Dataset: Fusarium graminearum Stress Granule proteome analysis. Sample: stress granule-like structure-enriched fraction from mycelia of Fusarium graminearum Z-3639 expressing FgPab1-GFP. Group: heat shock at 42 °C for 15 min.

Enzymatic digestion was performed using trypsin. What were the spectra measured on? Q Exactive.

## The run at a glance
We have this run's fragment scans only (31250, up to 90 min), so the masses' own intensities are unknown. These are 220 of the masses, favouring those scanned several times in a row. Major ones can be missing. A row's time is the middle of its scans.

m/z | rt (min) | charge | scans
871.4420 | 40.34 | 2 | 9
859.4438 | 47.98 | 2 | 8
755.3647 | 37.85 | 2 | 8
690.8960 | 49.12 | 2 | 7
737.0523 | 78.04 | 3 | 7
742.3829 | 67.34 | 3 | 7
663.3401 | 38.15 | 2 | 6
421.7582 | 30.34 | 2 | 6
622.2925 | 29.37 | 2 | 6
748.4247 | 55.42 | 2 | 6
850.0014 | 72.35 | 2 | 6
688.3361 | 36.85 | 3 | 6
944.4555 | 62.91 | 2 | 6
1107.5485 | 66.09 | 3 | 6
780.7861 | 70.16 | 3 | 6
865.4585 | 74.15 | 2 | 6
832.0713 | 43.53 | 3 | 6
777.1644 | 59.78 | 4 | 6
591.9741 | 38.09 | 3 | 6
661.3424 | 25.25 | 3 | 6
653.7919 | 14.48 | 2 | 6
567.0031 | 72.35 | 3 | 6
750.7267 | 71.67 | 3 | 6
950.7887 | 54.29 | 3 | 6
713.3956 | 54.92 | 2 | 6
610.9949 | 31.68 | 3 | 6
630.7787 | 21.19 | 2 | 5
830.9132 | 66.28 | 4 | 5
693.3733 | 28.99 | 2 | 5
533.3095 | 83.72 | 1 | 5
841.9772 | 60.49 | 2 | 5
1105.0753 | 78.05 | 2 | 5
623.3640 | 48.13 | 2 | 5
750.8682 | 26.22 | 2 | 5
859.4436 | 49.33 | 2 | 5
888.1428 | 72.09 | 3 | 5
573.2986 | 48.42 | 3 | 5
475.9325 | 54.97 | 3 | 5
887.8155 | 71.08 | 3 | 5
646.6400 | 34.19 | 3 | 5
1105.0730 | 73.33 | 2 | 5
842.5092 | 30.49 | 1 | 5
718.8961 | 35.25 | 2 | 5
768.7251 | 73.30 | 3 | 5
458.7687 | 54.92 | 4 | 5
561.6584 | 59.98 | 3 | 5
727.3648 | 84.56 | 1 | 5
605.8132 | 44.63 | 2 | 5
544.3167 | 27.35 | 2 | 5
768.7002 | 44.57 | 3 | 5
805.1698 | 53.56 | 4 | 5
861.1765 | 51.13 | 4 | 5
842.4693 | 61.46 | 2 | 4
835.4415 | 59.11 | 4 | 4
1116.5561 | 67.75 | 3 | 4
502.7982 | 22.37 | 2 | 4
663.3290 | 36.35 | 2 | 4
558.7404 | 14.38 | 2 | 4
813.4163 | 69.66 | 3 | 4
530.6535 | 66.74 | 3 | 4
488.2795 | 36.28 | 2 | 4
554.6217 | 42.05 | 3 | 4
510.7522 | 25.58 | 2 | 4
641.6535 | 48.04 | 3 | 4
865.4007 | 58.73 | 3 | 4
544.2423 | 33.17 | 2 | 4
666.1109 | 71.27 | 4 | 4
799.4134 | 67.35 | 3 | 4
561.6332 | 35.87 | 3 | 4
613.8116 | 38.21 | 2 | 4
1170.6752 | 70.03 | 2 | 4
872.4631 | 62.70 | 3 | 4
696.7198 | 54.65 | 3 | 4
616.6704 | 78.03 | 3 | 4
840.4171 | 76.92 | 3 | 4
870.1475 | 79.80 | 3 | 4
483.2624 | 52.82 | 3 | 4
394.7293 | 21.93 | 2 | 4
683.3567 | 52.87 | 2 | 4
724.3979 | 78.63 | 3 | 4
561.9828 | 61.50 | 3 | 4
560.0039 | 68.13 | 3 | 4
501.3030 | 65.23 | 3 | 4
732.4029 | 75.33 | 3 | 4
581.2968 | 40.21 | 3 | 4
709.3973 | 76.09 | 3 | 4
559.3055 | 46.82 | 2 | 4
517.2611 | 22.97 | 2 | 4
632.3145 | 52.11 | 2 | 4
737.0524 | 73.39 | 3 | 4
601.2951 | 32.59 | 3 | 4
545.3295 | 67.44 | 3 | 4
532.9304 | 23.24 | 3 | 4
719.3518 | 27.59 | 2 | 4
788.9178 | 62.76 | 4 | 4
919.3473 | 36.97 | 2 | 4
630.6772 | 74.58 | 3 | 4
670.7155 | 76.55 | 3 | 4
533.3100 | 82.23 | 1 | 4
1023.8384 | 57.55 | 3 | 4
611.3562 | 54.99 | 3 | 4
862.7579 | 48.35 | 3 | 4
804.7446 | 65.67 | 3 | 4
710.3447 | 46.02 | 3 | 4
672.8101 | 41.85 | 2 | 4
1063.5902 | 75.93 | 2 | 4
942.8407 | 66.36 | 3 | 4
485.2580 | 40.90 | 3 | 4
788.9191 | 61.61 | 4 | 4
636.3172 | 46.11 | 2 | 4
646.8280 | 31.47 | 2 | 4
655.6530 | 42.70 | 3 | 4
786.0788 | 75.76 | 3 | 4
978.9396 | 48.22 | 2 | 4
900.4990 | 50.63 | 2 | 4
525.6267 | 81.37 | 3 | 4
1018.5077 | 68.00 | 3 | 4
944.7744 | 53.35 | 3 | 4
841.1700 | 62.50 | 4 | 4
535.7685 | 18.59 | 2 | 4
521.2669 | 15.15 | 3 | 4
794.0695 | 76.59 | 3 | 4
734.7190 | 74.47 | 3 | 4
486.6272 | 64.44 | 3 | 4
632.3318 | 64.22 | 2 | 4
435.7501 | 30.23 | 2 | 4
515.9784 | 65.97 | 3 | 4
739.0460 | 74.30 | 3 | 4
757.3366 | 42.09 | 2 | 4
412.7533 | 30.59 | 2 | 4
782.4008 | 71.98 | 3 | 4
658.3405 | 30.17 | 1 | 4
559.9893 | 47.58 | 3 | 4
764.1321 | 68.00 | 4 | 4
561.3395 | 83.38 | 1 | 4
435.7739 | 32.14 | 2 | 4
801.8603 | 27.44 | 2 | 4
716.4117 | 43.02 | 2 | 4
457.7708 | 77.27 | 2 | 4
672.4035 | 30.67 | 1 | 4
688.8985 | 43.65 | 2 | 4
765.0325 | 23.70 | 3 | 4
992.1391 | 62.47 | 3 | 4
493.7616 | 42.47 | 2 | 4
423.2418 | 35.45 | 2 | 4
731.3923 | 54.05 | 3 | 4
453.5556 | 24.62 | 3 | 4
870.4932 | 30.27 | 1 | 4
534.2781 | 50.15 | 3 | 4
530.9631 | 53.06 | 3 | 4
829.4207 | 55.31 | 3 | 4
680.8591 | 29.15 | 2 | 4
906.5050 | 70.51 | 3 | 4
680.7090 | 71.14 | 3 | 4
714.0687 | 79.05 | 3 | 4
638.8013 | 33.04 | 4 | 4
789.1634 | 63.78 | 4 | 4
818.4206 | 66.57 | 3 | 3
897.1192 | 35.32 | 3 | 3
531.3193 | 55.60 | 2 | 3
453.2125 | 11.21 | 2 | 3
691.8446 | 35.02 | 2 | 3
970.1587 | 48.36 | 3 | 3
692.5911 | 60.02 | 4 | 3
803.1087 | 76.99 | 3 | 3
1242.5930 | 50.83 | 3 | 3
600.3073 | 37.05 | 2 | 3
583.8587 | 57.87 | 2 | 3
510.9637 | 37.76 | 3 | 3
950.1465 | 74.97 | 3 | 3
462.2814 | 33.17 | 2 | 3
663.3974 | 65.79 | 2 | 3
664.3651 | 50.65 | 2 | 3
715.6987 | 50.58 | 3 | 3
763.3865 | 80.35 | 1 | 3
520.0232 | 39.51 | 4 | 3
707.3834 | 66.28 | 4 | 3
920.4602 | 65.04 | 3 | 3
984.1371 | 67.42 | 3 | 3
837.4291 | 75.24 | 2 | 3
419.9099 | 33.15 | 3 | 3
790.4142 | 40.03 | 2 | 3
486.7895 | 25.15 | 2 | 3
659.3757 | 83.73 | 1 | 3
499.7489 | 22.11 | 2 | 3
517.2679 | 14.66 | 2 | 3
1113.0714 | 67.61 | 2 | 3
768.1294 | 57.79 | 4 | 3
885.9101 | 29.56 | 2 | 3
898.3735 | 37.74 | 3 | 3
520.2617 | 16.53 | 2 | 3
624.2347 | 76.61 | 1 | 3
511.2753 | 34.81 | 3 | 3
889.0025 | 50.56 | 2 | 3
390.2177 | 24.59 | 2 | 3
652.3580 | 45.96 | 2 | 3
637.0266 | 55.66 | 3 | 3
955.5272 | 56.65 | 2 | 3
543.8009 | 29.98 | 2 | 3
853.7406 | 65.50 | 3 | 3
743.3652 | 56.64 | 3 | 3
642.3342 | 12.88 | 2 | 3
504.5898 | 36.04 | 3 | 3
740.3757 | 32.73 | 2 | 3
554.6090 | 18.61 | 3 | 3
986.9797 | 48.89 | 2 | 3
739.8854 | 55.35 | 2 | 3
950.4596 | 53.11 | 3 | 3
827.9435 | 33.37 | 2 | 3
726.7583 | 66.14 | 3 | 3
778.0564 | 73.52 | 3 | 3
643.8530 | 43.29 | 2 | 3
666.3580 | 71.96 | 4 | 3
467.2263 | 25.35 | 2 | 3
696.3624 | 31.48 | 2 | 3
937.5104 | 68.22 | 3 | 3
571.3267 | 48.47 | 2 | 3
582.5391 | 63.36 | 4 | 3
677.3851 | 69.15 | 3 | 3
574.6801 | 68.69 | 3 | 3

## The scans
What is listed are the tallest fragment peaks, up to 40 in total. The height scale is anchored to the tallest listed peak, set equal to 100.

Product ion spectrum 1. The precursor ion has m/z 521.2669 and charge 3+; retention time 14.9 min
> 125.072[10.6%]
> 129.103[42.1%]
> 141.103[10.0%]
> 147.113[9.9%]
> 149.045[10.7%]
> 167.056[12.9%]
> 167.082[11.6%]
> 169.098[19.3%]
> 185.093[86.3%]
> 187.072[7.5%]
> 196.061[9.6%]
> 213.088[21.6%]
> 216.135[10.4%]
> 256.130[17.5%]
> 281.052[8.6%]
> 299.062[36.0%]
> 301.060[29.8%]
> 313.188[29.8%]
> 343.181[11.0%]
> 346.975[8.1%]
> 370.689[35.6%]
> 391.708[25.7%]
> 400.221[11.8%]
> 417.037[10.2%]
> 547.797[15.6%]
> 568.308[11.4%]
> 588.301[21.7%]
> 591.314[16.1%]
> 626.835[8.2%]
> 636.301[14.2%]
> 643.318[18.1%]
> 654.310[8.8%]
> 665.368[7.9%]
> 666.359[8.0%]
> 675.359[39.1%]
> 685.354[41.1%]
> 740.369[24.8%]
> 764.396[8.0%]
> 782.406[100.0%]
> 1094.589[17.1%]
Peptide call: DPPASPSKPPPTGADK (99%)
From: ATP synthase mitochondrial F1 complex assembly factor 1 (FUG_LOCUS472494, A0A2H3GNX0, Gibberella zeae)
Peak labels: y1 +K = 147.113, y6 = 588.301, y7 +P = 685.354, y7^2+ = 343.181, y8 +P = 782.406, y8^2+ = 391.708, y11 +PSK = 1094.589, y11^2+ = 547.797, y12^2+ +S = 591.314, y13^2+ +A = 626.835, y14^2+ +P = 675.359, b2 +DP = 213.088, y1-18 = 129.103, y8-18 = 764.396, y14-18^2+ = 666.359, a2 = 185.093, internal-PA-28 = 141.103, internal-PA = 169.098, internal-AD = 187.072, internal-SK = 216.135, internal-PAS = 256.130, internal-PSK = 313.188, internal-SPSK = 400.221, internal-PASPSK = 568.308

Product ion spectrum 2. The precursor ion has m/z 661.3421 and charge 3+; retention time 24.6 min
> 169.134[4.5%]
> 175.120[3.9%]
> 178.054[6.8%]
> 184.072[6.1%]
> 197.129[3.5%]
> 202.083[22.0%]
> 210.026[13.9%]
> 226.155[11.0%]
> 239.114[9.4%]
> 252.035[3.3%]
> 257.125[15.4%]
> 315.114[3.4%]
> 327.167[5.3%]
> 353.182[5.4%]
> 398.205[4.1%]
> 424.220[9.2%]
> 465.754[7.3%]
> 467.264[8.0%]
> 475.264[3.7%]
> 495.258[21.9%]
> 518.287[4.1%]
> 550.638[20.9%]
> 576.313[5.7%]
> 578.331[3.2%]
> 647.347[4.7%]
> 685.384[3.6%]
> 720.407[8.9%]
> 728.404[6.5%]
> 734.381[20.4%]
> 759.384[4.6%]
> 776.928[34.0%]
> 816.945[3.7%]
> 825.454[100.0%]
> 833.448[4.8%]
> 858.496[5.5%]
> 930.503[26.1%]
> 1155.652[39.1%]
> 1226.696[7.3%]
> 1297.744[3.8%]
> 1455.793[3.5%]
Peptide call: GGSMPPSAAAPKPVSATTGAAR (99%)
From: End binding 1 protein (FUG_LOCUS103818, A0A1B0P444, Gibberella zeae)
Peak labels: y1 +R = 175.120, y5 = 475.264, y6 +T = 576.313, y7 +A = 647.347, y8 +S = 734.381, y9 +V = 833.448, y10 +P = 930.503, y10^2+ = 465.754, y12 +PK = 1155.652, y12^2+ = 578.331, y13 +A = 1226.696, y16 +SAA = 1455.793, y16^2+ = 728.404, y17^2+ +P = 776.928, y18^2+ +P = 825.454, b3 +GGS = 202.083, y18-17^2+ = 816.945, b3-18 = 184.072, b4-18 = 315.114, internal-PV-28 = 169.134, internal-PV = 197.129, internal-PK = 226.155, internal-PSAA = 327.167, internal-PPSA = 353.182, internal-PSAAA = 398.205, internal-PPSAA = 424.220, internal-PPSAAA = 495.258

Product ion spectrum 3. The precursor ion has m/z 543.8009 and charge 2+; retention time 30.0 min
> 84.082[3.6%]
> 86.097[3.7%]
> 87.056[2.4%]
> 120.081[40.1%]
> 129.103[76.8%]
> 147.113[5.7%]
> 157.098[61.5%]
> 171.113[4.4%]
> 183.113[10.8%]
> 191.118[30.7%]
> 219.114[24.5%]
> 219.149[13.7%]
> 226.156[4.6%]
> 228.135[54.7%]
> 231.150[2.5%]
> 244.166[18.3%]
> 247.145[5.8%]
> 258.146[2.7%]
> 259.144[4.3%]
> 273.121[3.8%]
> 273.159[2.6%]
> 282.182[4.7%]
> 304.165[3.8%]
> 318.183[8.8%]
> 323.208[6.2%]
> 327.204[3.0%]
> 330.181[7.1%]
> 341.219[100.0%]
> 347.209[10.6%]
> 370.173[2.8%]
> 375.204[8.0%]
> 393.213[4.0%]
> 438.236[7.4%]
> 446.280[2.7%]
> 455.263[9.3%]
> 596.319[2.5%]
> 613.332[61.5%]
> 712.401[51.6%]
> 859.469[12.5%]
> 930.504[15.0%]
Peptide call: GVAFVASNPPK (99%)
From: Malate dehydrogenase (FUG_LOCUS477691, A0A2H3HBP4, Gibberella zeae)
Peak labels: y1 +K = 147.113, y2 +P = 244.166, y3 +P = 341.219, y4 +N = 455.263, y6 +AS = 613.332, y7 +V = 712.401, y8 +F = 859.469, y9 +A = 930.504, b2 +GV = 157.098, b3 +A = 228.135, b4 +F = 375.204, y2-18 = 226.156, y3-18 = 323.208, y4-17 = 438.236, a2 = 129.103, a4 = 347.209, internal-VA = 171.113, internal-AF-28 = 191.118, internal-AF = 219.114, internal-FV-28 = 219.149, internal-FV = 247.145, internal-VAS = 258.146, internal-ASN = 273.121, internal-VAF = 318.183, internal-ASNP = 370.173, imm K-17 = 84.082, imm N = 87.056, imm F = 120.081

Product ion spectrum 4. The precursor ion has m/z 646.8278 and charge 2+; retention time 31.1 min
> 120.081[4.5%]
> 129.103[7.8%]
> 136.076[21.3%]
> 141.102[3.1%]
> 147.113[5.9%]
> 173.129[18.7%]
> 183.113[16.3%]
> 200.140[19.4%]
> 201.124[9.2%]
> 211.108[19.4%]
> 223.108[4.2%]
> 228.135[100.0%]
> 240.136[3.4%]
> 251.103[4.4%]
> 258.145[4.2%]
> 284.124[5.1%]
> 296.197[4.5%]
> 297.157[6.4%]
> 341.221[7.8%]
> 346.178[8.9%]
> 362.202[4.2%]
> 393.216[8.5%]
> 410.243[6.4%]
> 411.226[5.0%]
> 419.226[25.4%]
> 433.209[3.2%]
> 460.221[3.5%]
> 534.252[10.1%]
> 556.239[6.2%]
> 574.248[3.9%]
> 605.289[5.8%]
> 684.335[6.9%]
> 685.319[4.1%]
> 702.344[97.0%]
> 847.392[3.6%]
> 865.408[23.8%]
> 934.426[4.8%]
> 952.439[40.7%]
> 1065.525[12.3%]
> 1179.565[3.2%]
Peptide call: LNISYPAN(deam)GSQK (99%)
From: 40S ribosomal protein S6 (FUG_LOCUS541992, A0A4U9F5B6, Gibberella zeae)
Peak labels: y1 +K = 147.113, y3 +SQ = 362.202, y4 +G = 419.226, y5 +N(deam) = 534.252, y6 +A = 605.289, y7 +P = 702.344, y8 +Y = 865.408, y8^2+ = 433.209, y9 +S = 952.439, y10 +I = 1065.525, y11 +N = 1179.565, b2 +LN = 228.135, b3 +I = 341.221, y1-18 = 129.103, y2-17 = 258.145, y7-18 = 684.335, y7-17 = 685.319, y8-18 = 847.392, y9-18 = 934.426, b2-17 = 211.108, b4-18 = 410.243, b4-17 = 411.226, a2 = 200.140, internal-IS-28 = 173.129, internal-IS-18 = 183.113, internal-IS = 201.124, internal-SY-28 = 223.108, internal-SY = 251.103, internal-PAN(deam) = 284.124, internal-PAN(deam)GSQ = 556.239, imm Y = 136.076

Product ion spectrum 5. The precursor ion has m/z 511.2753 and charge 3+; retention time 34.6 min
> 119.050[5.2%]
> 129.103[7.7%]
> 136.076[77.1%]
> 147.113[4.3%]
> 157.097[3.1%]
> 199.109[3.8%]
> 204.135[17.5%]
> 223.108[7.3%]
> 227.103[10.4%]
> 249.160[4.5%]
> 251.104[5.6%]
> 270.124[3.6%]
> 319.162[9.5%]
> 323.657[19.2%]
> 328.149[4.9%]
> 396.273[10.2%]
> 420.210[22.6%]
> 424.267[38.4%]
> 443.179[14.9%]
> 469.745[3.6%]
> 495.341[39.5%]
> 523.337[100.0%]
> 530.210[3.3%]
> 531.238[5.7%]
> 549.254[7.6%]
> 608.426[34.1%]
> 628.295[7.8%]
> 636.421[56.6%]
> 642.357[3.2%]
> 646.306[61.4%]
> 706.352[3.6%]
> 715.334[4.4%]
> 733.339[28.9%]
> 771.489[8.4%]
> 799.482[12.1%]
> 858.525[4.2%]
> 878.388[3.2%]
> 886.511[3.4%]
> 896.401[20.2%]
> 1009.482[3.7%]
Peptide call: RGPLVIYSPETDGK (99%)
From: Large ribosomal subunit protein uL4 C-terminal domain-containing protein (MDCFG202_LOCUS206396, A0A9N8NJJ1, Gibberella zeae)
Peak labels: y1 +K = 147.113, y2 +G = 204.135, y3 +D = 319.162, y4 +T = 420.210, y5 +E = 549.254, y6 +P = 646.306, y6^2+ = 323.657, y7 +S = 733.339, y8 +Y = 896.401, y9 +I = 1009.482, b4 = 424.267, b5 +V = 523.337, b6 +I = 636.421, b7 +Y = 799.482, b8 +S = 886.511, y1-18 = 129.103, y5-18 = 531.238, y6-18 = 628.295, y7-18 = 715.334, y8-18 = 878.388, a4 = 396.273, a5 = 495.341, a6 = 608.426, a7 = 771.489, a8 = 858.525, internal-PE-28 = 199.109, internal-YS-28 = 223.108, internal-PE = 227.103, internal-YS = 251.104, internal-PET = 328.149, internal-PETD = 443.179, imm Y = 136.076

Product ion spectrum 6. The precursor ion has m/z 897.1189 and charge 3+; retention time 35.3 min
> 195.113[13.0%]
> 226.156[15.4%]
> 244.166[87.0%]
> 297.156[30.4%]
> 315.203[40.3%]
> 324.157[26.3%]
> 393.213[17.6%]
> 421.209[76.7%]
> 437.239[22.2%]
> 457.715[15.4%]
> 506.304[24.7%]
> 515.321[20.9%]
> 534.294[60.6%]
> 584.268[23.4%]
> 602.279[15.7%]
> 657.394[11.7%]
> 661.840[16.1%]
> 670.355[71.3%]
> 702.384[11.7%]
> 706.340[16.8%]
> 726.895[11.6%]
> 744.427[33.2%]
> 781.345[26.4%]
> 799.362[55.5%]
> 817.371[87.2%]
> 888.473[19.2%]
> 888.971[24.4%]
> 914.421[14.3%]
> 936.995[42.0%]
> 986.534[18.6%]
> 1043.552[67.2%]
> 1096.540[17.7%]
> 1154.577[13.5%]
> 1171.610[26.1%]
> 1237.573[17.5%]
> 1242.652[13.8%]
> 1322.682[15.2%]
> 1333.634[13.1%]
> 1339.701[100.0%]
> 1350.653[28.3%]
Peptide call: SPTGSTASQPPPELPAQGNQSAASLAPK (98%)
From: Maintenance of ploidy protein mob2 (FUG_LOCUS145535, A0A2H3FEI9, Gibberella zeae)
Peak labels: y2 +PK = 244.166, y3 +A = 315.203, y5 +SL = 515.321, y7 +AA = 657.394, y8 +S = 744.427, y10 +NQ = 986.534, y11 +G = 1043.552, y12 +Q = 1171.610, y13 +A = 1242.652, y14 +P = 1339.701, y14^2+ = 670.355, y15^2+ +L = 726.895, y18^2+ +PPE = 888.473, y19^2+ +P = 936.995, b7 = 602.279, b9 +SQ = 817.371, b10 +P = 914.421, b13 +PPE = 1237.573, b14 +L = 1350.653, y2-18 = 226.156, y12-17 = 1154.577, y14-17 = 1322.682, y14-17^2+ = 661.840, b7-18 = 584.268, b9-18 = 799.362, b14-17 = 1333.634, internal-PP = 195.113, internal-PAQ = 297.156, internal-PPE = 324.157, internal-PPPE = 421.209, internal-PPEL = 437.239, internal-PPPEL = 534.294, y18^2+ M+1 = 888.971

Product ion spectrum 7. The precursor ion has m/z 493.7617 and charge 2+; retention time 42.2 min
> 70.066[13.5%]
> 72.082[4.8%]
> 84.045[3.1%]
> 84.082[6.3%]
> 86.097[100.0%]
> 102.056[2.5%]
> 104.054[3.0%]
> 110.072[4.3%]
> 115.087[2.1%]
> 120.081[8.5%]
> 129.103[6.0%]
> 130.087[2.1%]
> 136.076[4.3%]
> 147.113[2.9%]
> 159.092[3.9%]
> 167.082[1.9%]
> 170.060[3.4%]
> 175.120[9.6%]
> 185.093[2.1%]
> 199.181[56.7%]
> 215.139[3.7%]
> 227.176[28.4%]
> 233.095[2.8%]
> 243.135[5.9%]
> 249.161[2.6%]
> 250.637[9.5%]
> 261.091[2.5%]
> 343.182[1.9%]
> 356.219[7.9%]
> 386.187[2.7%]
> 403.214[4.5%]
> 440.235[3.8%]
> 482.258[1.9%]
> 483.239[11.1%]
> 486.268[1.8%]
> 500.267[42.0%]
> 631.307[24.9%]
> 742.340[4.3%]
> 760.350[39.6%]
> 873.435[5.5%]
Peptide call: LLEMPPMR (99%)
From: NADH-ubiquinone oxidoreductase 24 kDa subunit, mitochondrial (FUG_LOCUS35063, A0A4U9EL48, Gibberella zeae)
Peak labels: y1 +R = 175.120, y3 +PM = 403.214, y4 +P = 500.267, y4^2+ = 250.637, y5 +M = 631.307, y6 +E = 760.350, y7 +L = 873.435, b2 +LL = 227.176, b3 +E = 356.219, y3-17 = 386.187, y4-18 = 482.258, y4-17 = 483.239, y6-18 = 742.340, a2 = 199.181, internal-LE-28 = 215.139, internal-EM-28 = 233.095, internal-LE = 243.135, internal-EM = 261.091, imm P = 70.066, imm E-18 = 84.045, imm L/I = 86.097, imm E = 102.056, imm M = 104.054

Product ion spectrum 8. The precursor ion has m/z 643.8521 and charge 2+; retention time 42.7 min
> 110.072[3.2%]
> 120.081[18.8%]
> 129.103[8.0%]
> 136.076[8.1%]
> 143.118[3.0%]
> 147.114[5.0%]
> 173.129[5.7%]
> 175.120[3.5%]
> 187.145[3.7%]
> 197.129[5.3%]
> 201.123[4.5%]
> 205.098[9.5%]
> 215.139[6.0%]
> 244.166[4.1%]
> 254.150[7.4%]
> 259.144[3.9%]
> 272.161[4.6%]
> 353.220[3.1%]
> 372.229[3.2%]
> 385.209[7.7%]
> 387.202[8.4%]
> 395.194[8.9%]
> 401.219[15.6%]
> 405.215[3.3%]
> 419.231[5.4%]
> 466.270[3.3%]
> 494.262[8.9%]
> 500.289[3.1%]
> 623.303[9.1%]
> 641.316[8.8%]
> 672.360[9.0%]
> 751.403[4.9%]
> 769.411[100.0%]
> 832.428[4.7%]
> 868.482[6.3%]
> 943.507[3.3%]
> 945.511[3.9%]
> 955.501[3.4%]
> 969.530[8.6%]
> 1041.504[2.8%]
Peptide call: FGITVPPAEVEK (99%)
From: GS1 protein (FUG_LOCUS416579, A0A2H3GUV8, Gibberella zeae)
Peak labels: y1 +K = 147.114, y6 = 672.360, y7 +P = 769.411, y7^2+ = 385.209, y8 +V = 868.482, y9 +T = 969.530, b2 +FG = 205.098, b4 +IT = 419.231, y1-18 = 129.103, y7-18 = 751.403, b4-18 = 401.219, b5-18 = 500.289, internal-TV-28 = 173.129, internal-IT-28 = 187.145, internal-VP = 197.129, internal-TV = 201.123, internal-IT = 215.139, internal-GIT-18 = 254.150, internal-GIT = 272.161, internal-PPAE = 395.194, internal-PPAEV = 494.262, internal-PPAEVE = 623.303, imm F = 120.081

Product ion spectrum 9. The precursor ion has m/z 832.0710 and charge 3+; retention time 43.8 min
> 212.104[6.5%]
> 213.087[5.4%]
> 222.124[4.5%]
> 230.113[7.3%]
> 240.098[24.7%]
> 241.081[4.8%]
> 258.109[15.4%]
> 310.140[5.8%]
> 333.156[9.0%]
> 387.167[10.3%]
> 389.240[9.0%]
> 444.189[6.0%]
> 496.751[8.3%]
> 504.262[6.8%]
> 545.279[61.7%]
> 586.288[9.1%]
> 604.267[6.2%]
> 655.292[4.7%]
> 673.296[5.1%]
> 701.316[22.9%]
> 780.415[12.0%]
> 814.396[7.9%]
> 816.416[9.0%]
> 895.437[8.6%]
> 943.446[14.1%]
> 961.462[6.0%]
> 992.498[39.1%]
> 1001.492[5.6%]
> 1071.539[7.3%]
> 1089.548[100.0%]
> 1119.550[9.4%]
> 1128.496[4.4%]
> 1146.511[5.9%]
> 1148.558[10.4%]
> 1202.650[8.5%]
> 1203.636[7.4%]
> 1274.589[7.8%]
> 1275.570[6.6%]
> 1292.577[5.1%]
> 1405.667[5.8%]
Peptide call: EQFGQTEDKTQLPPDYIDLEK (90%)
From: BAR domain-containing protein (FUG_LOCUS511941, A0A679NUG2, Gibberella zeae)
Peak labels: y3 +LEK = 389.240, y4 +D = 504.262, y6 +YI = 780.415, y7 +D = 895.437, y8 +P = 992.498, y8^2+ = 496.751, y9 +P = 1089.548, y9^2+ = 545.279, b2 +EQ = 258.109, b11 = 1292.577, b12 +L = 1405.667, y9-18 = 1071.539, b2-18 = 240.098, b2-17 = 241.081, b3-18 = 387.167, b4-18 = 444.189, b6-18 = 673.296, b10-18 = 1146.511, a2 = 230.113, internal-PD = 213.087, internal-PPD = 310.140, internal-QFG = 333.156, internal-PPDYI = 586.288, internal-PDYID = 604.267, internal-PPDYID = 701.316

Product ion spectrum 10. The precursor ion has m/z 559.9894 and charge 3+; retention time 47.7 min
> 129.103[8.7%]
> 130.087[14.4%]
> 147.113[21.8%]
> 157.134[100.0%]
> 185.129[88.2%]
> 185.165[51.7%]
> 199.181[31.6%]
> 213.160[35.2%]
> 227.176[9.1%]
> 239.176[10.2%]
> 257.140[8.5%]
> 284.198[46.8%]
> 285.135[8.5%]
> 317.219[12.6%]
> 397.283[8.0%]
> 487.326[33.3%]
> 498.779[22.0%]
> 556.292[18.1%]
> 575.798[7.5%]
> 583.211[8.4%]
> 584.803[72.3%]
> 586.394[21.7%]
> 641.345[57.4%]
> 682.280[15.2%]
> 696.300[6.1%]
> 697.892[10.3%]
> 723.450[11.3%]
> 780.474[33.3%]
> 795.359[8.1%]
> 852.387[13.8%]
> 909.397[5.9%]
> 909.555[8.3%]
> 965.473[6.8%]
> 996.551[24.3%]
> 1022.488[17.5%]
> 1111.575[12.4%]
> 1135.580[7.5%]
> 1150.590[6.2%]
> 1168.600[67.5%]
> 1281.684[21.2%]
Peptide call: AIVIIGDSEGHVGLGIK (99%)
From: Small ribosomal subunit protein uS5 (FUG_LOCUS289739, A0A2H3FY04, Gibberella zeae)
Peak labels: y1 +K = 147.113, y3 +GI = 317.219, y5 +GL = 487.326, y6 +V = 586.394, y7 +H = 723.450, y8 +G = 780.474, y10 +SE = 996.551, y10^2+ = 498.779, y11 +D = 1111.575, y11^2+ = 556.292, y12 +G = 1168.600, y12^2+ = 584.803, y13 +I = 1281.684, y13^2+ = 641.345, y14^2+ +I = 697.892, b2 +AI = 185.129, b3 +V = 284.198, b4 +I = 397.283, y1-18 = 129.103, y1-17 = 130.087, y12-18 = 1150.590, y12-18^2+ = 575.798, a2 = 157.134, internal-IV-28 = 185.165, internal-II-28 = 199.181, internal-IV = 213.160, internal-II = 227.176

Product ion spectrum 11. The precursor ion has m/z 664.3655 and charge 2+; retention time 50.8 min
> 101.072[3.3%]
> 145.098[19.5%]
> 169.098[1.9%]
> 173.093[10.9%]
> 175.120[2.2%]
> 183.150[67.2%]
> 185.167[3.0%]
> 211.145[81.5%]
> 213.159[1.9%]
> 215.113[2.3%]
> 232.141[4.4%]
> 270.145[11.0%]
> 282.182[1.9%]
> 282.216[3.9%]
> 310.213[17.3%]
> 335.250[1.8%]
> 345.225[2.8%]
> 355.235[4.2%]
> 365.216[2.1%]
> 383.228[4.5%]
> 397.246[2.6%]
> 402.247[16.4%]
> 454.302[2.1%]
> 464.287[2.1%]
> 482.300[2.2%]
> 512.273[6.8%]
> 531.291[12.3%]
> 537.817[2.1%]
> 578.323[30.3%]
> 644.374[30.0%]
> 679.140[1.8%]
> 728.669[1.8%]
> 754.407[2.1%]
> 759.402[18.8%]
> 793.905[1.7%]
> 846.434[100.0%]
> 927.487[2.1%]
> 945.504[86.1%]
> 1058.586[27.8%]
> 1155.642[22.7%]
Peptide call: TAPLVSDIEGLGR (99%)
From: Eukaryotic translation initiation factor 3 subunit F (FUG_LOCUS35227, A0A2H3FKM3, Gibberella zeae)
Peak labels: y1 +R = 175.120, y2 +G = 232.141, y3 +L = 345.225, y4 +G = 402.247, y5 +E = 531.291, y6 +I = 644.374, y7 +D = 759.402, y8 +S = 846.434, y9 +V = 945.504, y10 +L = 1058.586, y11 +P = 1155.642, y11^2+ = 578.323, b2 +TA = 173.093, b3 +P = 270.145, b4 +L = 383.228, b5 +V = 482.300, y2-17 = 215.113, y9-18 = 927.487, b4-18 = 365.216, b5-18 = 464.287, a2 = 145.098, a4 = 355.235, a5 = 454.302, internal-AP = 169.098, internal-PL-28 = 183.150, internal-LV-28 = 185.167, internal-PL = 211.145, internal-LV = 213.159, internal-APL = 282.182, internal-PLV = 310.213, internal-PLVS = 397.246, internal-PLVSD = 512.273

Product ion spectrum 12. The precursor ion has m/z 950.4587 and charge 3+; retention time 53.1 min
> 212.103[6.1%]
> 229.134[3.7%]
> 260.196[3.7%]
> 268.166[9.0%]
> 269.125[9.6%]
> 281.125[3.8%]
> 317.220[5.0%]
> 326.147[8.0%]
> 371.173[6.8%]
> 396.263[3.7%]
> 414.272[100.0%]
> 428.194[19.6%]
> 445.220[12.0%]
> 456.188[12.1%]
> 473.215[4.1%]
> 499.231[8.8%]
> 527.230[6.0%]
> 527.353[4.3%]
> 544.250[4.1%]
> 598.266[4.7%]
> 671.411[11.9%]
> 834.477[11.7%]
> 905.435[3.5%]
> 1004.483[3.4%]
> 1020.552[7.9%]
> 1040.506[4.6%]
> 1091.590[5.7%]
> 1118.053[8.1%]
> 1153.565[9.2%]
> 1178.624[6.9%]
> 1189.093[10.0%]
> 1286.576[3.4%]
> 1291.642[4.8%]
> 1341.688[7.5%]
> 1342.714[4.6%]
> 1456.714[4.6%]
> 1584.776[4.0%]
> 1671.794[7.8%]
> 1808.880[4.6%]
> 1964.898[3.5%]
Peptide call: GPNGFAAGVAAQHSQDYSAWYGSIPGLK (99%)
From: pyruvate dehydrogenase (acetyl-transferring) (FUG_LOCUS540531, A0A4U9F3K9, Gibberella zeae)
Peak labels: y2 +LK = 260.196, y3 +G = 317.220, y4 +P = 414.272, y5 +I = 527.353, y7 +GS = 671.411, y8 +Y = 834.477, y9 +W = 1020.552, y10 +A = 1091.590, y11 +S = 1178.624, y12 +Y = 1341.688, y13 +D = 1456.714, y14 +Q = 1584.776, y15 +S = 1671.794, y16 +H = 1808.880, y18^2+ +AQ = 1004.483, y21^2+ +GVA = 1118.053, y22^2+ +A = 1153.565, y23^2+ +A = 1189.093, b3 +GPN = 269.125, b4 +G = 326.147, b5 +F = 473.215, b6 +A = 544.250, y4-18 = 396.263, b5-17 = 456.188, b6-17 = 527.230, b7-17 = 598.266, b26-18^2+ = 1286.576, a5 = 445.220, internal-PN = 212.103, internal-IPG = 268.166

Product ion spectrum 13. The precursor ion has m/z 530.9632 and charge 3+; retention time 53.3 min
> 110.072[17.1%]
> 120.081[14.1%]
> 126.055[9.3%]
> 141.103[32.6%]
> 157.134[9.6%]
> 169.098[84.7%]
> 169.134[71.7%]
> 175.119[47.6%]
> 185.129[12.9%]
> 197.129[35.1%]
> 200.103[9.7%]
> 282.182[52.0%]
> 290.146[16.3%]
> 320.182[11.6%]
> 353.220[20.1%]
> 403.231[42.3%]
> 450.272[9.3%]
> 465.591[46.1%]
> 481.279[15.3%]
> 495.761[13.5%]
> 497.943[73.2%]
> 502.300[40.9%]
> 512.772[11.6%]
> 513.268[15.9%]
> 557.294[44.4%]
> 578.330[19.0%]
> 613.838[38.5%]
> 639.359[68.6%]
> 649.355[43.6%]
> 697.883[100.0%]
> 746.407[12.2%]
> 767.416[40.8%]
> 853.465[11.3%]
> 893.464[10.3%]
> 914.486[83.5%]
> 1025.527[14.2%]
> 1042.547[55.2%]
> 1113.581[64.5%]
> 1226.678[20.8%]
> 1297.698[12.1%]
Peptide call: VPPALAQFQHVLDR (99%)
From: 60S ribosomal protein L8 (FUG_LOCUS660, A0A2H3FLG9, Gibberella zeae)
Peak labels: y1 +R = 175.119, y2 +D = 290.146, y3 +L = 403.231, y4 +V = 502.300, y5 +H = 639.359, y5^2+ = 320.182, y6 +Q = 767.416, y7 +F = 914.486, y8 +Q = 1042.547, y9 +A = 1113.581, y9^2+ = 557.294, y10 +L = 1226.678, y10^2+ = 613.838, y11 +A = 1297.698, y11^2+ = 649.355, y12^2+ +P = 697.883, y12^3+ = 465.591, y13^2+ +P = 746.407, y13^3+ = 497.943, b2 +VP = 197.129, y8-17 = 1025.527, y8-18^2+ = 512.772, y8-17^2+ = 513.268, a2 = 169.134, internal-PA-28 = 141.103, internal-AL-28 = 157.134, internal-PA = 169.098, internal-AL = 185.129, internal-AQ = 200.103, internal-PAL = 282.182, internal-PALA = 353.220, internal-PPALA = 450.272, internal-PALAQ = 481.279, internal-PPALAQ = 578.330, imm H = 110.072, imm F = 120.081

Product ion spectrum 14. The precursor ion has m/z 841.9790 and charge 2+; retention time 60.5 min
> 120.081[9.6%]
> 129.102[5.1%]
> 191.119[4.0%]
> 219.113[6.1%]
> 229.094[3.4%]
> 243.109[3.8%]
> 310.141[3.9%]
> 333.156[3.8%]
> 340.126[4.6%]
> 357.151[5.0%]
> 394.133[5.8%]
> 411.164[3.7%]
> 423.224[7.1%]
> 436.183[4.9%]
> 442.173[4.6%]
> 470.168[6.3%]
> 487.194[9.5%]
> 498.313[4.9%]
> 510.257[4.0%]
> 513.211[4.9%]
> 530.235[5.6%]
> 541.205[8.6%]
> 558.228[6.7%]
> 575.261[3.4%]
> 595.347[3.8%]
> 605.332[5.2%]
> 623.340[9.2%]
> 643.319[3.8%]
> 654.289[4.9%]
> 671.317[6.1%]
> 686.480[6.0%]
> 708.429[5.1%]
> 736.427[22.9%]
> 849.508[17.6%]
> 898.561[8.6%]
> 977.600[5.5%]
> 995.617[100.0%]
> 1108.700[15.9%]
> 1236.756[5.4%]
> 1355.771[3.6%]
Peptide call: FANNGALPPDLSLIIK (90%)
From: quinol--cytochrome-c reductase (FUG_LOCUS145488, A0A4E9DXK9, Gibberella zeae)
Peak labels: y6 = 686.480, y8 +PD = 898.561, y9 +P = 995.617, y9^2+ = 498.313, y10 +L = 1108.700, y12 +GA = 1236.756, b2 +FA = 219.113, b3 +N = 333.156, b6 +NGA = 575.261, y1-18 = 129.102, y9-18 = 977.600, b5-17 = 487.194, b6-17 = 558.228, b7-17 = 671.317, a2 = 191.119, internal-NN = 229.094, internal-NGA = 243.109, internal-PPD = 310.141, internal-ANNG = 357.151, internal-LPPD = 423.224, internal-PPDLS = 510.257, internal-PPDLSL = 623.340, imm F = 120.081

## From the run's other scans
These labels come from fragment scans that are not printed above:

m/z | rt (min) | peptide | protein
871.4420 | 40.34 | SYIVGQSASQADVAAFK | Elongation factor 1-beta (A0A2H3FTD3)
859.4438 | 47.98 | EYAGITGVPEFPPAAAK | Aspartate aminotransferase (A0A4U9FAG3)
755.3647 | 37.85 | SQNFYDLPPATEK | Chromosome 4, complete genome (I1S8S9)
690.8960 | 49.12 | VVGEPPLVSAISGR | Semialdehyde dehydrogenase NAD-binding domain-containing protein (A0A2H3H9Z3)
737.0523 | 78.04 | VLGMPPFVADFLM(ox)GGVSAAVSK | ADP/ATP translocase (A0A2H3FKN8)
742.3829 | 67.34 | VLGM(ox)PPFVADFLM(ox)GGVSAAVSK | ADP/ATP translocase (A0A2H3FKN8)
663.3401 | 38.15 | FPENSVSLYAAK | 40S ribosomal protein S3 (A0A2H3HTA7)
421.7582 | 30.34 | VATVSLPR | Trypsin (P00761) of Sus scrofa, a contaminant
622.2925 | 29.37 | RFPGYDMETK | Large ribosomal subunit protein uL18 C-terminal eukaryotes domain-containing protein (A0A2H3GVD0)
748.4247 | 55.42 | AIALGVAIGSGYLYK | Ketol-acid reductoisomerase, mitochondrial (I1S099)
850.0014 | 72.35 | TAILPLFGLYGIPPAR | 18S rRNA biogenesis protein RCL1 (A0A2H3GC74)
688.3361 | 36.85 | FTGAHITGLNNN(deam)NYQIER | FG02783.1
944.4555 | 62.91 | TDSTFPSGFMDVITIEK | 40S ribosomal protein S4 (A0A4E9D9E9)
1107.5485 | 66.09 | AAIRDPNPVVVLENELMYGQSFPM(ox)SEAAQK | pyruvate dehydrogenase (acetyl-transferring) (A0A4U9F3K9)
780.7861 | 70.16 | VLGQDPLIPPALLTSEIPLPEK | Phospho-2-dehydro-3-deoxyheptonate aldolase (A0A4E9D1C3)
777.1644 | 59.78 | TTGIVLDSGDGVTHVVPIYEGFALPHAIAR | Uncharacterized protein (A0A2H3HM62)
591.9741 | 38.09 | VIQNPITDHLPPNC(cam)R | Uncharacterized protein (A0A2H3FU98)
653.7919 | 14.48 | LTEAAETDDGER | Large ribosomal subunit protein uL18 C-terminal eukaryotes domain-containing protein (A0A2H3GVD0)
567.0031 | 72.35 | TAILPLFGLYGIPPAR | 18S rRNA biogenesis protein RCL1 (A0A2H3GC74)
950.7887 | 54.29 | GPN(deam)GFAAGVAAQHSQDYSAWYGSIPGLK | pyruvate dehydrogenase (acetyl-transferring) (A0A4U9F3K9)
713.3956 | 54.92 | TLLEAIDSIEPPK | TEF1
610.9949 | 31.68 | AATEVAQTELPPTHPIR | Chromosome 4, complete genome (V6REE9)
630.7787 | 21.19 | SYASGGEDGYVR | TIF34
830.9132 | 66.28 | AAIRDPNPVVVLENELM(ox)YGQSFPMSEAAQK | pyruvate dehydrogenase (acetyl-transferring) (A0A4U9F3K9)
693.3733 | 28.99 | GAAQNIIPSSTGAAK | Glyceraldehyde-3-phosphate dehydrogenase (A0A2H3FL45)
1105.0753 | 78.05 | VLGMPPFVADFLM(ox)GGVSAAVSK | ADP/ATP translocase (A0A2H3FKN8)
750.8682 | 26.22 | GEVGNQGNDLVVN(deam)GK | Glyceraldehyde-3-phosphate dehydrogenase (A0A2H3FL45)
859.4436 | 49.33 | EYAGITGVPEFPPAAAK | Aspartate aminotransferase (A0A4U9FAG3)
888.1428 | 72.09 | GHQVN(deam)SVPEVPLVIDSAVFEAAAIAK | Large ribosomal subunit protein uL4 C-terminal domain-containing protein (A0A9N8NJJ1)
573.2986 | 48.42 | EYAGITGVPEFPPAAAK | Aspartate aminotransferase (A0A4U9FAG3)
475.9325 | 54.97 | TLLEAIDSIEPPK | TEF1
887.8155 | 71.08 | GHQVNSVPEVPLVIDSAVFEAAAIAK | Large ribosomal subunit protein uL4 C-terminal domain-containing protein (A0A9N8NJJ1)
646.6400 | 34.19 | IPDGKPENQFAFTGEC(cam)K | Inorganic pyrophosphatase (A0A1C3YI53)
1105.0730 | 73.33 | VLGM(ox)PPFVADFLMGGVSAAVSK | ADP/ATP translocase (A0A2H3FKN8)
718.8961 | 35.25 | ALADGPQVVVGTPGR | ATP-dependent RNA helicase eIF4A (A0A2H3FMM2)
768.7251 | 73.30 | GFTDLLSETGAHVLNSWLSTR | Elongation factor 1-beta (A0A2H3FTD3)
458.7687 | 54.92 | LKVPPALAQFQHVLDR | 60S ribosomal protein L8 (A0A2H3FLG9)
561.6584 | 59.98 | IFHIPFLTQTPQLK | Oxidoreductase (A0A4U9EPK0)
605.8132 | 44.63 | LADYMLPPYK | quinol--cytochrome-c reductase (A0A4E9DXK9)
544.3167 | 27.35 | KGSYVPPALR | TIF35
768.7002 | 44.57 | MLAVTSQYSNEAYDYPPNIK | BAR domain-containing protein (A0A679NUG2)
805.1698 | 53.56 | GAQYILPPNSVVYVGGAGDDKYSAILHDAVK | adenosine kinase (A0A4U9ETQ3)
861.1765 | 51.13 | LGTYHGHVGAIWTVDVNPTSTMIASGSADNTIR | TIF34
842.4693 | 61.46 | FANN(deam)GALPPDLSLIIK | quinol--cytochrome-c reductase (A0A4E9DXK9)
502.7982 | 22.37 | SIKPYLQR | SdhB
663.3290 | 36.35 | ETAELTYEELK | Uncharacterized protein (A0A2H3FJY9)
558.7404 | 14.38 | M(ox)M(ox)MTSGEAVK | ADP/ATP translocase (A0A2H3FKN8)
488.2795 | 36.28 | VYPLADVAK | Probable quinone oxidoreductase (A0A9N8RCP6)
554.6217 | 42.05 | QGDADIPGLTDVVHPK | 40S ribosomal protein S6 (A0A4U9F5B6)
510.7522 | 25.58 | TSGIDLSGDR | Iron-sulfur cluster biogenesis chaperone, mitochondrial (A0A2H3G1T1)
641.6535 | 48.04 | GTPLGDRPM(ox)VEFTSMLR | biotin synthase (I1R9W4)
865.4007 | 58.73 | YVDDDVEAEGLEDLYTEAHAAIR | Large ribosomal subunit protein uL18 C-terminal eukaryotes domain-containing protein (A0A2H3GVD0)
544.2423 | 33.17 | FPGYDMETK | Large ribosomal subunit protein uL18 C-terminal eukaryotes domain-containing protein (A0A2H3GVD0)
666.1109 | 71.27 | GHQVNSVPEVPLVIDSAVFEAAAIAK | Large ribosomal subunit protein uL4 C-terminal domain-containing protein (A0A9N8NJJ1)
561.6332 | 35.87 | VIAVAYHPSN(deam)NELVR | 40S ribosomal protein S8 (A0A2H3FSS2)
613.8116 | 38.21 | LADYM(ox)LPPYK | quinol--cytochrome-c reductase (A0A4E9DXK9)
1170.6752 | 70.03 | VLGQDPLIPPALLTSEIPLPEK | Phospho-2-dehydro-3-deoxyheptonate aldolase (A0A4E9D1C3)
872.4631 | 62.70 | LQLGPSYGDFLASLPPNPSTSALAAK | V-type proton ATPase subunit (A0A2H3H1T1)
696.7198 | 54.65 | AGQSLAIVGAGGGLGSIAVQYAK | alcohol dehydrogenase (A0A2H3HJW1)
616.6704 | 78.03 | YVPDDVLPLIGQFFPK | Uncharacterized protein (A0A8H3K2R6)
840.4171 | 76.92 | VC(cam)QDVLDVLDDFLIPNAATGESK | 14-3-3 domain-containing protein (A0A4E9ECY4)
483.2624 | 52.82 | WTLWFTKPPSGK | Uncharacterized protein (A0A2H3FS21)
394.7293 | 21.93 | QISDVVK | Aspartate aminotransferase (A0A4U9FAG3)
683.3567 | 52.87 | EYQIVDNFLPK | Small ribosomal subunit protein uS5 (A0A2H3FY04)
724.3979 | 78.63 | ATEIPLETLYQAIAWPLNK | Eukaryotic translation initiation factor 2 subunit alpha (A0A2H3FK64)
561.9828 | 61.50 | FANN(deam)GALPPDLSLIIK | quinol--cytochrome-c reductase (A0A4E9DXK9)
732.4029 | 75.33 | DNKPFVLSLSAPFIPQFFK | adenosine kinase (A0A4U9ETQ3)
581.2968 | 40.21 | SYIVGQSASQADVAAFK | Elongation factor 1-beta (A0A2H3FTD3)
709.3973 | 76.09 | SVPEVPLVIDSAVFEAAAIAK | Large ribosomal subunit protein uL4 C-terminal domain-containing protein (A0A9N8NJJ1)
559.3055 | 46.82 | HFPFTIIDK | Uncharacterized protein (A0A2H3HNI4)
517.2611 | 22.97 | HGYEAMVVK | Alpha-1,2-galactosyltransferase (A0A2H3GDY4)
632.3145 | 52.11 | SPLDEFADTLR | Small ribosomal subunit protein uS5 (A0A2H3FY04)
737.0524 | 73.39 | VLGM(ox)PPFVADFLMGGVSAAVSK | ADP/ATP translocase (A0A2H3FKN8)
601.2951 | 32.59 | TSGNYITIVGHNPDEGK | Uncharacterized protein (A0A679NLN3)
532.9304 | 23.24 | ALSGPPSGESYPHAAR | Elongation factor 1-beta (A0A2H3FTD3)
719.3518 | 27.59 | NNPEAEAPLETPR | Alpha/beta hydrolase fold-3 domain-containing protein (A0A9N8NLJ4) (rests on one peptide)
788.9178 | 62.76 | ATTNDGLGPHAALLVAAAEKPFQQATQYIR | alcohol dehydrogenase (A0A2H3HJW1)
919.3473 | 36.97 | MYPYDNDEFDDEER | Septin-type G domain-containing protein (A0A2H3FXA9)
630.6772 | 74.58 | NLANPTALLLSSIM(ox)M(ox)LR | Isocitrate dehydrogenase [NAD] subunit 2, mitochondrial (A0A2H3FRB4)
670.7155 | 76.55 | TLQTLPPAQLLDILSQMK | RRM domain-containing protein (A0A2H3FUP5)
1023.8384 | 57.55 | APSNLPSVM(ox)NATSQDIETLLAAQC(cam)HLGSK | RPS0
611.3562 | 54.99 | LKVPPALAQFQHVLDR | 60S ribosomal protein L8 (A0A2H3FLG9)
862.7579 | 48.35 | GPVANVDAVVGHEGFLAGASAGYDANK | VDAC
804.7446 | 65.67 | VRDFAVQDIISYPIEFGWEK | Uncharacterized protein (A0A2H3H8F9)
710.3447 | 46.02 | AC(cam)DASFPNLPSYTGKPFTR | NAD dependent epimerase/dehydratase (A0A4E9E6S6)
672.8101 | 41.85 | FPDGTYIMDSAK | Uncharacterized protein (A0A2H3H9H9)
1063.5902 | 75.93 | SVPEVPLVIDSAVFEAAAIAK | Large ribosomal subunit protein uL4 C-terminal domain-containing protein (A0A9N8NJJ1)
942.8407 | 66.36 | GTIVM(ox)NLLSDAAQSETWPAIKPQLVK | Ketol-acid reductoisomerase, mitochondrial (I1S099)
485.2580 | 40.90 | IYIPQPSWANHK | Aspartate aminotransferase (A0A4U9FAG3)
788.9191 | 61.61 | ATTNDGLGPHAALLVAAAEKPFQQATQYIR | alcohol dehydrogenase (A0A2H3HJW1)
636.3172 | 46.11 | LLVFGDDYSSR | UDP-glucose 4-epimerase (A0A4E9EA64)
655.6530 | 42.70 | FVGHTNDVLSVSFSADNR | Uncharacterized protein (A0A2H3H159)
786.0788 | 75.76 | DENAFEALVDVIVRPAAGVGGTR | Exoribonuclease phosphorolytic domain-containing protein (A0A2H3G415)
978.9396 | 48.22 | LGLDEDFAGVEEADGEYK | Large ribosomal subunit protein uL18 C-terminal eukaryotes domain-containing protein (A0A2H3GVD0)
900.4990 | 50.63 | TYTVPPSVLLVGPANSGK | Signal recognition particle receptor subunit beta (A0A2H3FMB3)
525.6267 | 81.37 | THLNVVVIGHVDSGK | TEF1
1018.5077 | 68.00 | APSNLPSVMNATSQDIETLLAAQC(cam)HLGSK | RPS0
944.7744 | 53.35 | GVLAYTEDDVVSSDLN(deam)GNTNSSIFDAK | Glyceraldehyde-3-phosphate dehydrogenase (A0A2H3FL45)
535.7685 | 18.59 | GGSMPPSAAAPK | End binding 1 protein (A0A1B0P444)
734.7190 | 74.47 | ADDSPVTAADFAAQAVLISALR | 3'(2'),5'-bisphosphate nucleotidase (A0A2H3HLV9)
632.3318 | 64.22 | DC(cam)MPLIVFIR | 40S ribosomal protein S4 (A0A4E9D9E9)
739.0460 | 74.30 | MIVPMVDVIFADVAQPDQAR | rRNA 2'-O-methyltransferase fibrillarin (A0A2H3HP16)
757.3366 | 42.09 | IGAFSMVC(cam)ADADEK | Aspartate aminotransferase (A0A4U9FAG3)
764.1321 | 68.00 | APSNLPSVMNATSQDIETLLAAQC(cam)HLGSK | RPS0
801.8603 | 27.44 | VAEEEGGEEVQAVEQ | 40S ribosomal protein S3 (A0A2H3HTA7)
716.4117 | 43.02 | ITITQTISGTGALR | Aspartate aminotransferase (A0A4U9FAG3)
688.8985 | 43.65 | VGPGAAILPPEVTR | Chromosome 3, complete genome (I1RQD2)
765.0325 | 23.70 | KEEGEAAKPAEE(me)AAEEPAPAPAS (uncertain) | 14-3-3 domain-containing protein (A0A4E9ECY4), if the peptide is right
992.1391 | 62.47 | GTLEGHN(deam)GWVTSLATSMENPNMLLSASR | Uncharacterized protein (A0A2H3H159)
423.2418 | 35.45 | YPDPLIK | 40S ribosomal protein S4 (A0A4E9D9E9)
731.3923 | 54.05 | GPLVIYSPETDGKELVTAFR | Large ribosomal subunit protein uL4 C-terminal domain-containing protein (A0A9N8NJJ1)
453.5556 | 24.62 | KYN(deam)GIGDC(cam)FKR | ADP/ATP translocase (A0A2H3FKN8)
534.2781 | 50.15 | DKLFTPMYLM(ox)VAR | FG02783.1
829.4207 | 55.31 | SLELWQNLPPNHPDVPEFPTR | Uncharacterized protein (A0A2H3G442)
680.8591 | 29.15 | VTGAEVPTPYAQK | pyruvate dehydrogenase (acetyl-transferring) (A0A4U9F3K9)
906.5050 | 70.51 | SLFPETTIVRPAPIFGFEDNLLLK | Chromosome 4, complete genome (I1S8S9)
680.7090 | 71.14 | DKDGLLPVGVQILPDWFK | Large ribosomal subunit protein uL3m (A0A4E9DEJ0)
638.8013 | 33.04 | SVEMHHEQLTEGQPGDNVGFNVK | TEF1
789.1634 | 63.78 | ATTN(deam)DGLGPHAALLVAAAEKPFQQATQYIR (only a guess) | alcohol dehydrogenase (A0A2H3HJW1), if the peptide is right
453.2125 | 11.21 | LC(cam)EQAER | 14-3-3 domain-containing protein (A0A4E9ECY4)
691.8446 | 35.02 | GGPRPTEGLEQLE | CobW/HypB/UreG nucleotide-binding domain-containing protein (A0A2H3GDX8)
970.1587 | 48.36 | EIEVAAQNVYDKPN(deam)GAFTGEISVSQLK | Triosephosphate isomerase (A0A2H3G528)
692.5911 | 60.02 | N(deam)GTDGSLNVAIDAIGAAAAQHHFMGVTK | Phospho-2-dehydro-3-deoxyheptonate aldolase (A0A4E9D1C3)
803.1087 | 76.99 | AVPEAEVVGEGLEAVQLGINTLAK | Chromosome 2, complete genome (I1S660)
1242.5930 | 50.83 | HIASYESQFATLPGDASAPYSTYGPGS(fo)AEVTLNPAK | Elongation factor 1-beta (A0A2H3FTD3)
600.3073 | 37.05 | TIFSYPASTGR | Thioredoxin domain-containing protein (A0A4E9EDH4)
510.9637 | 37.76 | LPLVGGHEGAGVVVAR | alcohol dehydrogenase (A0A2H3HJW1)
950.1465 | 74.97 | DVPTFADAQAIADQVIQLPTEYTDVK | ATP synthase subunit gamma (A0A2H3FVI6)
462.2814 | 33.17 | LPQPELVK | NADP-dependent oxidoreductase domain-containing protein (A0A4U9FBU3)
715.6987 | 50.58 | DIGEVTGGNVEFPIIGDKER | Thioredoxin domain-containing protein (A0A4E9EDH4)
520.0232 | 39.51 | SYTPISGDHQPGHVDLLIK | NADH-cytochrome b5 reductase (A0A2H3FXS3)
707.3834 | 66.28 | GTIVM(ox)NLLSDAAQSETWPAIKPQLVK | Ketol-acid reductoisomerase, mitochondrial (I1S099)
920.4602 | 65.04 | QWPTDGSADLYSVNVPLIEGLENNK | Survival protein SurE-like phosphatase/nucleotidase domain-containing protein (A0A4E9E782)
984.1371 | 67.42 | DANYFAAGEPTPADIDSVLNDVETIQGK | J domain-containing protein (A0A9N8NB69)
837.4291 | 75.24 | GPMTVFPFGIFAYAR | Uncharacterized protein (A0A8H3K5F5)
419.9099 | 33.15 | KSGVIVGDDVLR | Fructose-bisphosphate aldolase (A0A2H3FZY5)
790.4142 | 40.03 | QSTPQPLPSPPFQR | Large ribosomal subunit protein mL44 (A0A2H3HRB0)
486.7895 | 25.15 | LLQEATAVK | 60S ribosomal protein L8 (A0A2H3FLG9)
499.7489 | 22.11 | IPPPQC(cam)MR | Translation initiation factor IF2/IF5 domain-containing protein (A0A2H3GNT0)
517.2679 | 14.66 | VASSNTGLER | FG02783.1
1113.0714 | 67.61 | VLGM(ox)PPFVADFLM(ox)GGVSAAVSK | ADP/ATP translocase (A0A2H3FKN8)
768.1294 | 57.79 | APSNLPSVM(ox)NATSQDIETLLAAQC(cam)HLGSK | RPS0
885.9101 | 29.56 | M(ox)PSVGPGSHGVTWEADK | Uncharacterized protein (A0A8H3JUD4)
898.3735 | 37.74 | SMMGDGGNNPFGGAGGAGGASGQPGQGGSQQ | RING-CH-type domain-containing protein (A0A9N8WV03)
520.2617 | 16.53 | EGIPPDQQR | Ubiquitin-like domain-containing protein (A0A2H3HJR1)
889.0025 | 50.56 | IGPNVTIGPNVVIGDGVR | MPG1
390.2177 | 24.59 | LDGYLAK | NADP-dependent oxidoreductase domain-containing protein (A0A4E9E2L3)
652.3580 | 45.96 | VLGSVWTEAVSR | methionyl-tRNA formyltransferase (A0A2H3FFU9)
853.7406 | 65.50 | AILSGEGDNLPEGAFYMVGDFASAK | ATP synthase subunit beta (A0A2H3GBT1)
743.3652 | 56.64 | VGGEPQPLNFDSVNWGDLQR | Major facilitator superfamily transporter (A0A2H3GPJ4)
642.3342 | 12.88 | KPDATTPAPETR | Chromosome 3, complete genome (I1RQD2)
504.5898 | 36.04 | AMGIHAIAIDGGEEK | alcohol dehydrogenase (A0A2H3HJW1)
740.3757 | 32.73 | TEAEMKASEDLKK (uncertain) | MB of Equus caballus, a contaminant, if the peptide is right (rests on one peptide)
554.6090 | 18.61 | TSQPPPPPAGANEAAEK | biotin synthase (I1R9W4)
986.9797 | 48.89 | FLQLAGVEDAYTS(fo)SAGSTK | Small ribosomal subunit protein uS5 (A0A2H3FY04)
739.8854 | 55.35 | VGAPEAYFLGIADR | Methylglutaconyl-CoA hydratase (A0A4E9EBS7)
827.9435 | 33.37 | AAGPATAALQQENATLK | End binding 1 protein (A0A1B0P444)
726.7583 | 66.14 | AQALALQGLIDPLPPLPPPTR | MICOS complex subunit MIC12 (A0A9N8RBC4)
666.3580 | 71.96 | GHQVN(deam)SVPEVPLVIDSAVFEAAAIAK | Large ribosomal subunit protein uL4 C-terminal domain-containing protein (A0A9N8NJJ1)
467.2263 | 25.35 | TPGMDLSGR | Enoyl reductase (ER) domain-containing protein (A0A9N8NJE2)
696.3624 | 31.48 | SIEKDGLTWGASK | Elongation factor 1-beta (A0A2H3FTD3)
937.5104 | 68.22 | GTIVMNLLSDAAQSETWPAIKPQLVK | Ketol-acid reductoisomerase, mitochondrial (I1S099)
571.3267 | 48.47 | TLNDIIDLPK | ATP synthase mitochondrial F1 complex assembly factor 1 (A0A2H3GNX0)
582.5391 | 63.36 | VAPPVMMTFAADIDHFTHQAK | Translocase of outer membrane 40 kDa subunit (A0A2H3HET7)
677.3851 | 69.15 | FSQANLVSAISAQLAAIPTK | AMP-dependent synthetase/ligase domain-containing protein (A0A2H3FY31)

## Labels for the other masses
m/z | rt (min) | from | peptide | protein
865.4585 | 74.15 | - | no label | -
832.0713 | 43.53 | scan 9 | EQFGQTEDKTQLPPDYIDLEK | BAR domain-containing protein (A0A679NUG2)
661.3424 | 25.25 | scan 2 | GGSMPPSAAAPKPVSATTGAAR | End binding 1 protein (A0A1B0P444)
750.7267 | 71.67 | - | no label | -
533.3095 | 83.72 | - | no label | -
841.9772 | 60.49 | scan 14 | FANNGALPPDLSLIIK | quinol--cytochrome-c reductase (A0A4E9DXK9)
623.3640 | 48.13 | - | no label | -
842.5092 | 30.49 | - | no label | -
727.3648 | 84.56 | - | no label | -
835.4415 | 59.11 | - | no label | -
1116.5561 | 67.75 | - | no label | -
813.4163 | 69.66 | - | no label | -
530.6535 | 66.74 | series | likely a PEG-type polymer or detergent, one of a series with steps of C2H4O | -
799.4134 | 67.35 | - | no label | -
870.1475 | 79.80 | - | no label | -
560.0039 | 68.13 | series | likely a PEG-type polymer or detergent, one of a series with steps of C2H4O | -
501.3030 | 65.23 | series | likely a PEG-type polymer or detergent, one of a series with steps of C2H4O | -
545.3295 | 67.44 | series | likely a PEG-type polymer or detergent, one of a series with steps of C2H4O | -
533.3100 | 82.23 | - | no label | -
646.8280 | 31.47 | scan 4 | LNISYPAN(deam)GSQK | 40S ribosomal protein S6 (A0A4U9F5B6)
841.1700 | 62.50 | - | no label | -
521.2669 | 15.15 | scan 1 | DPPASPSKPPPTGADK | ATP synthase mitochondrial F1 complex assembly factor 1 (A0A2H3GNX0)
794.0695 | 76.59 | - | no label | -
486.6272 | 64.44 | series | likely a PEG-type polymer or detergent, one of a series with steps of C2H4O | -
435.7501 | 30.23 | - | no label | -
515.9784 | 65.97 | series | likely a PEG-type polymer or detergent, one of a series with steps of C2H4O | -
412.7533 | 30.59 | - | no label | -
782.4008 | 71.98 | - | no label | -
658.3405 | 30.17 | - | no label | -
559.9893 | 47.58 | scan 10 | AIVIIGDSEGHVGLGIK | Small ribosomal subunit protein uS5 (A0A2H3FY04)
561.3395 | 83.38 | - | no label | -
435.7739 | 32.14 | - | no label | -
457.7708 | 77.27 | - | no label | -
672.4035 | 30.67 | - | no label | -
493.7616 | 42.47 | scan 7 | LLEMPPMR | NADH-ubiquinone oxidoreductase 24 kDa subunit, mitochondrial (A0A4U9EL48)
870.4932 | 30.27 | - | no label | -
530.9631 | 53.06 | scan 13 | VPPALAQFQHVLDR | 60S ribosomal protein L8 (A0A2H3FLG9)
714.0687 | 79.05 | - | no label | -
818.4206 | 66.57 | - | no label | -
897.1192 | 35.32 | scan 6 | SPTGSTASQPPPELPAQGNQSAASLAPK | Maintenance of ploidy protein mob2 (A0A2H3FEI9)
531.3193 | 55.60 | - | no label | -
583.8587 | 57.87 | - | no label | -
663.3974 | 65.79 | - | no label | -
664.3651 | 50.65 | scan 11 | TAPLVSDIEGLGR | Eukaryotic translation initiation factor 3 subunit F (A0A2H3FKM3)
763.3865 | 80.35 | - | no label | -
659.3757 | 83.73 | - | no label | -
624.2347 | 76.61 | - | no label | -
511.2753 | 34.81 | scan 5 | RGPLVIYSPETDGK | Large ribosomal subunit protein uL4 C-terminal domain-containing protein (A0A9N8NJJ1)
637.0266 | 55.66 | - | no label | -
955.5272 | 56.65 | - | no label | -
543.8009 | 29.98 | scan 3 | GVAFVASNPPK | Malate dehydrogenase (A0A2H3HBP4)
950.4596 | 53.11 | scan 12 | GPNGFAAGVAAQHSQDYSAWYGSIPGLK | pyruvate dehydrogenase (acetyl-transferring) (A0A4U9F3K9)
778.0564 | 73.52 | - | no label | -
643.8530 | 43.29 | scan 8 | FGITVPPAEVEK | GS1 protein (A0A2H3GUV8)
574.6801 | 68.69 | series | likely a PEG-type polymer or detergent, one of a series with steps of C2H4O | -

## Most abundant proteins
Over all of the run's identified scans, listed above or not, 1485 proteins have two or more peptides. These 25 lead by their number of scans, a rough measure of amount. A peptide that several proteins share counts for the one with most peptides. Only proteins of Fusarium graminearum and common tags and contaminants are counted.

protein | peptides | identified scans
pyruvate dehydrogenase (acetyl-transferring) (FUG_LOCUS540531, A0A4U9F3K9, Gibberella zeae) | 31 | 196
Large ribosomal subunit protein uL4 C-terminal domain-containing protein (MDCFG202_LOCUS206396, A0A9N8NJJ1, Gibberella zeae) | 37 | 172
ADP/ATP translocase (FUG_LOCUS355984, A0A2H3FKN8, Gibberella zeae) | 27 | 154
Glyceraldehyde-3-phosphate dehydrogenase (FUG_LOCUS356247, A0A2H3FL45, Gibberella zeae) | 38 | 138
Elongation factor 1-alpha (TEF1, A0A2H3GTB6, Gibberella zeae) | 35 | 133
Aspartate aminotransferase (FUG_LOCUS296850, A0A4U9FAG3, Gibberella zeae) | 38 | 132
Elongation factor 1-beta (FUG_LOCUS257877, A0A2H3FTD3, Gibberella zeae) | 23 | 125
Large ribosomal subunit protein uL18 C-terminal eukaryotes domain-containing protein (FUG_LOCUS178998, A0A2H3GVD0, Gibberella zeae) | 32 | 115
40S ribosomal protein S3 (FUG_LOCUS465452, A0A2H3HTA7, Gibberella zeae) | 28 | 113
Ketol-acid reductoisomerase, mitochondrial (FG10118.1, I1S099, Gibberella zeae) | 31 | 101
Sterol 24-C-methyltransferase ERG6A (FG02783.1, I1RGC4, Gibberella zeae) | 26 | 98
Malate dehydrogenase (FUG_LOCUS477691, A0A2H3HBP4, Gibberella zeae) | 33 | 97
Uncharacterized protein (FUG_LOCUS421443, A0A2H3HM62, Gibberella zeae) | 28 | 96
Uncharacterized protein (FUG_LOCUS179154, A0A2H3H159, Gibberella zeae) | 26 | 95
alcohol dehydrogenase (FUG_LOCUS474722, A0A2H3HJW1, Gibberella zeae) | 28 | 94
Eukaryotic translation initiation factor 3 subunit I (TIF34, A0A2H3FFC3, Gibberella zeae) | 26 | 93
14-3-3 domain-containing protein (FUG_LOCUS257635, A0A4E9ECY4, Gibberella zeae) | 22 | 93
Uncharacterized protein (FUG_LOCUS187951, A0A4U9EXN3, Gibberella zeae) | 33 | 92
Transaldolase (FG08723.1, A0A098DDY0, Gibberella zeae) | 32 | 85
Mitochondrial outer membrane protein porin (VDAC, A0A3G9D3C1, Gibberella zeae) | 30 | 85
ATP-dependent RNA helicase eIF4A (FUG_LOCUS477295, A0A2H3FMM2, Gibberella zeae) | 32 | 84
Small ribosomal subunit protein uS2 (RPS0, A0A2H3HG08, Gibberella zeae) | 24 | 83
40S ribosomal protein S4 (FUG_LOCUS55317, A0A4E9D9E9, Gibberella zeae) | 23 | 83
Elongation factor 3 (FUG_LOCUS416569, A0A2H3GMK4, Gibberella zeae) | 45 | 81
Inorganic pyrophosphatase (FGRAMPH1_01T01267, A0A1C3YI53, Gibberella zeae) | 29 | 81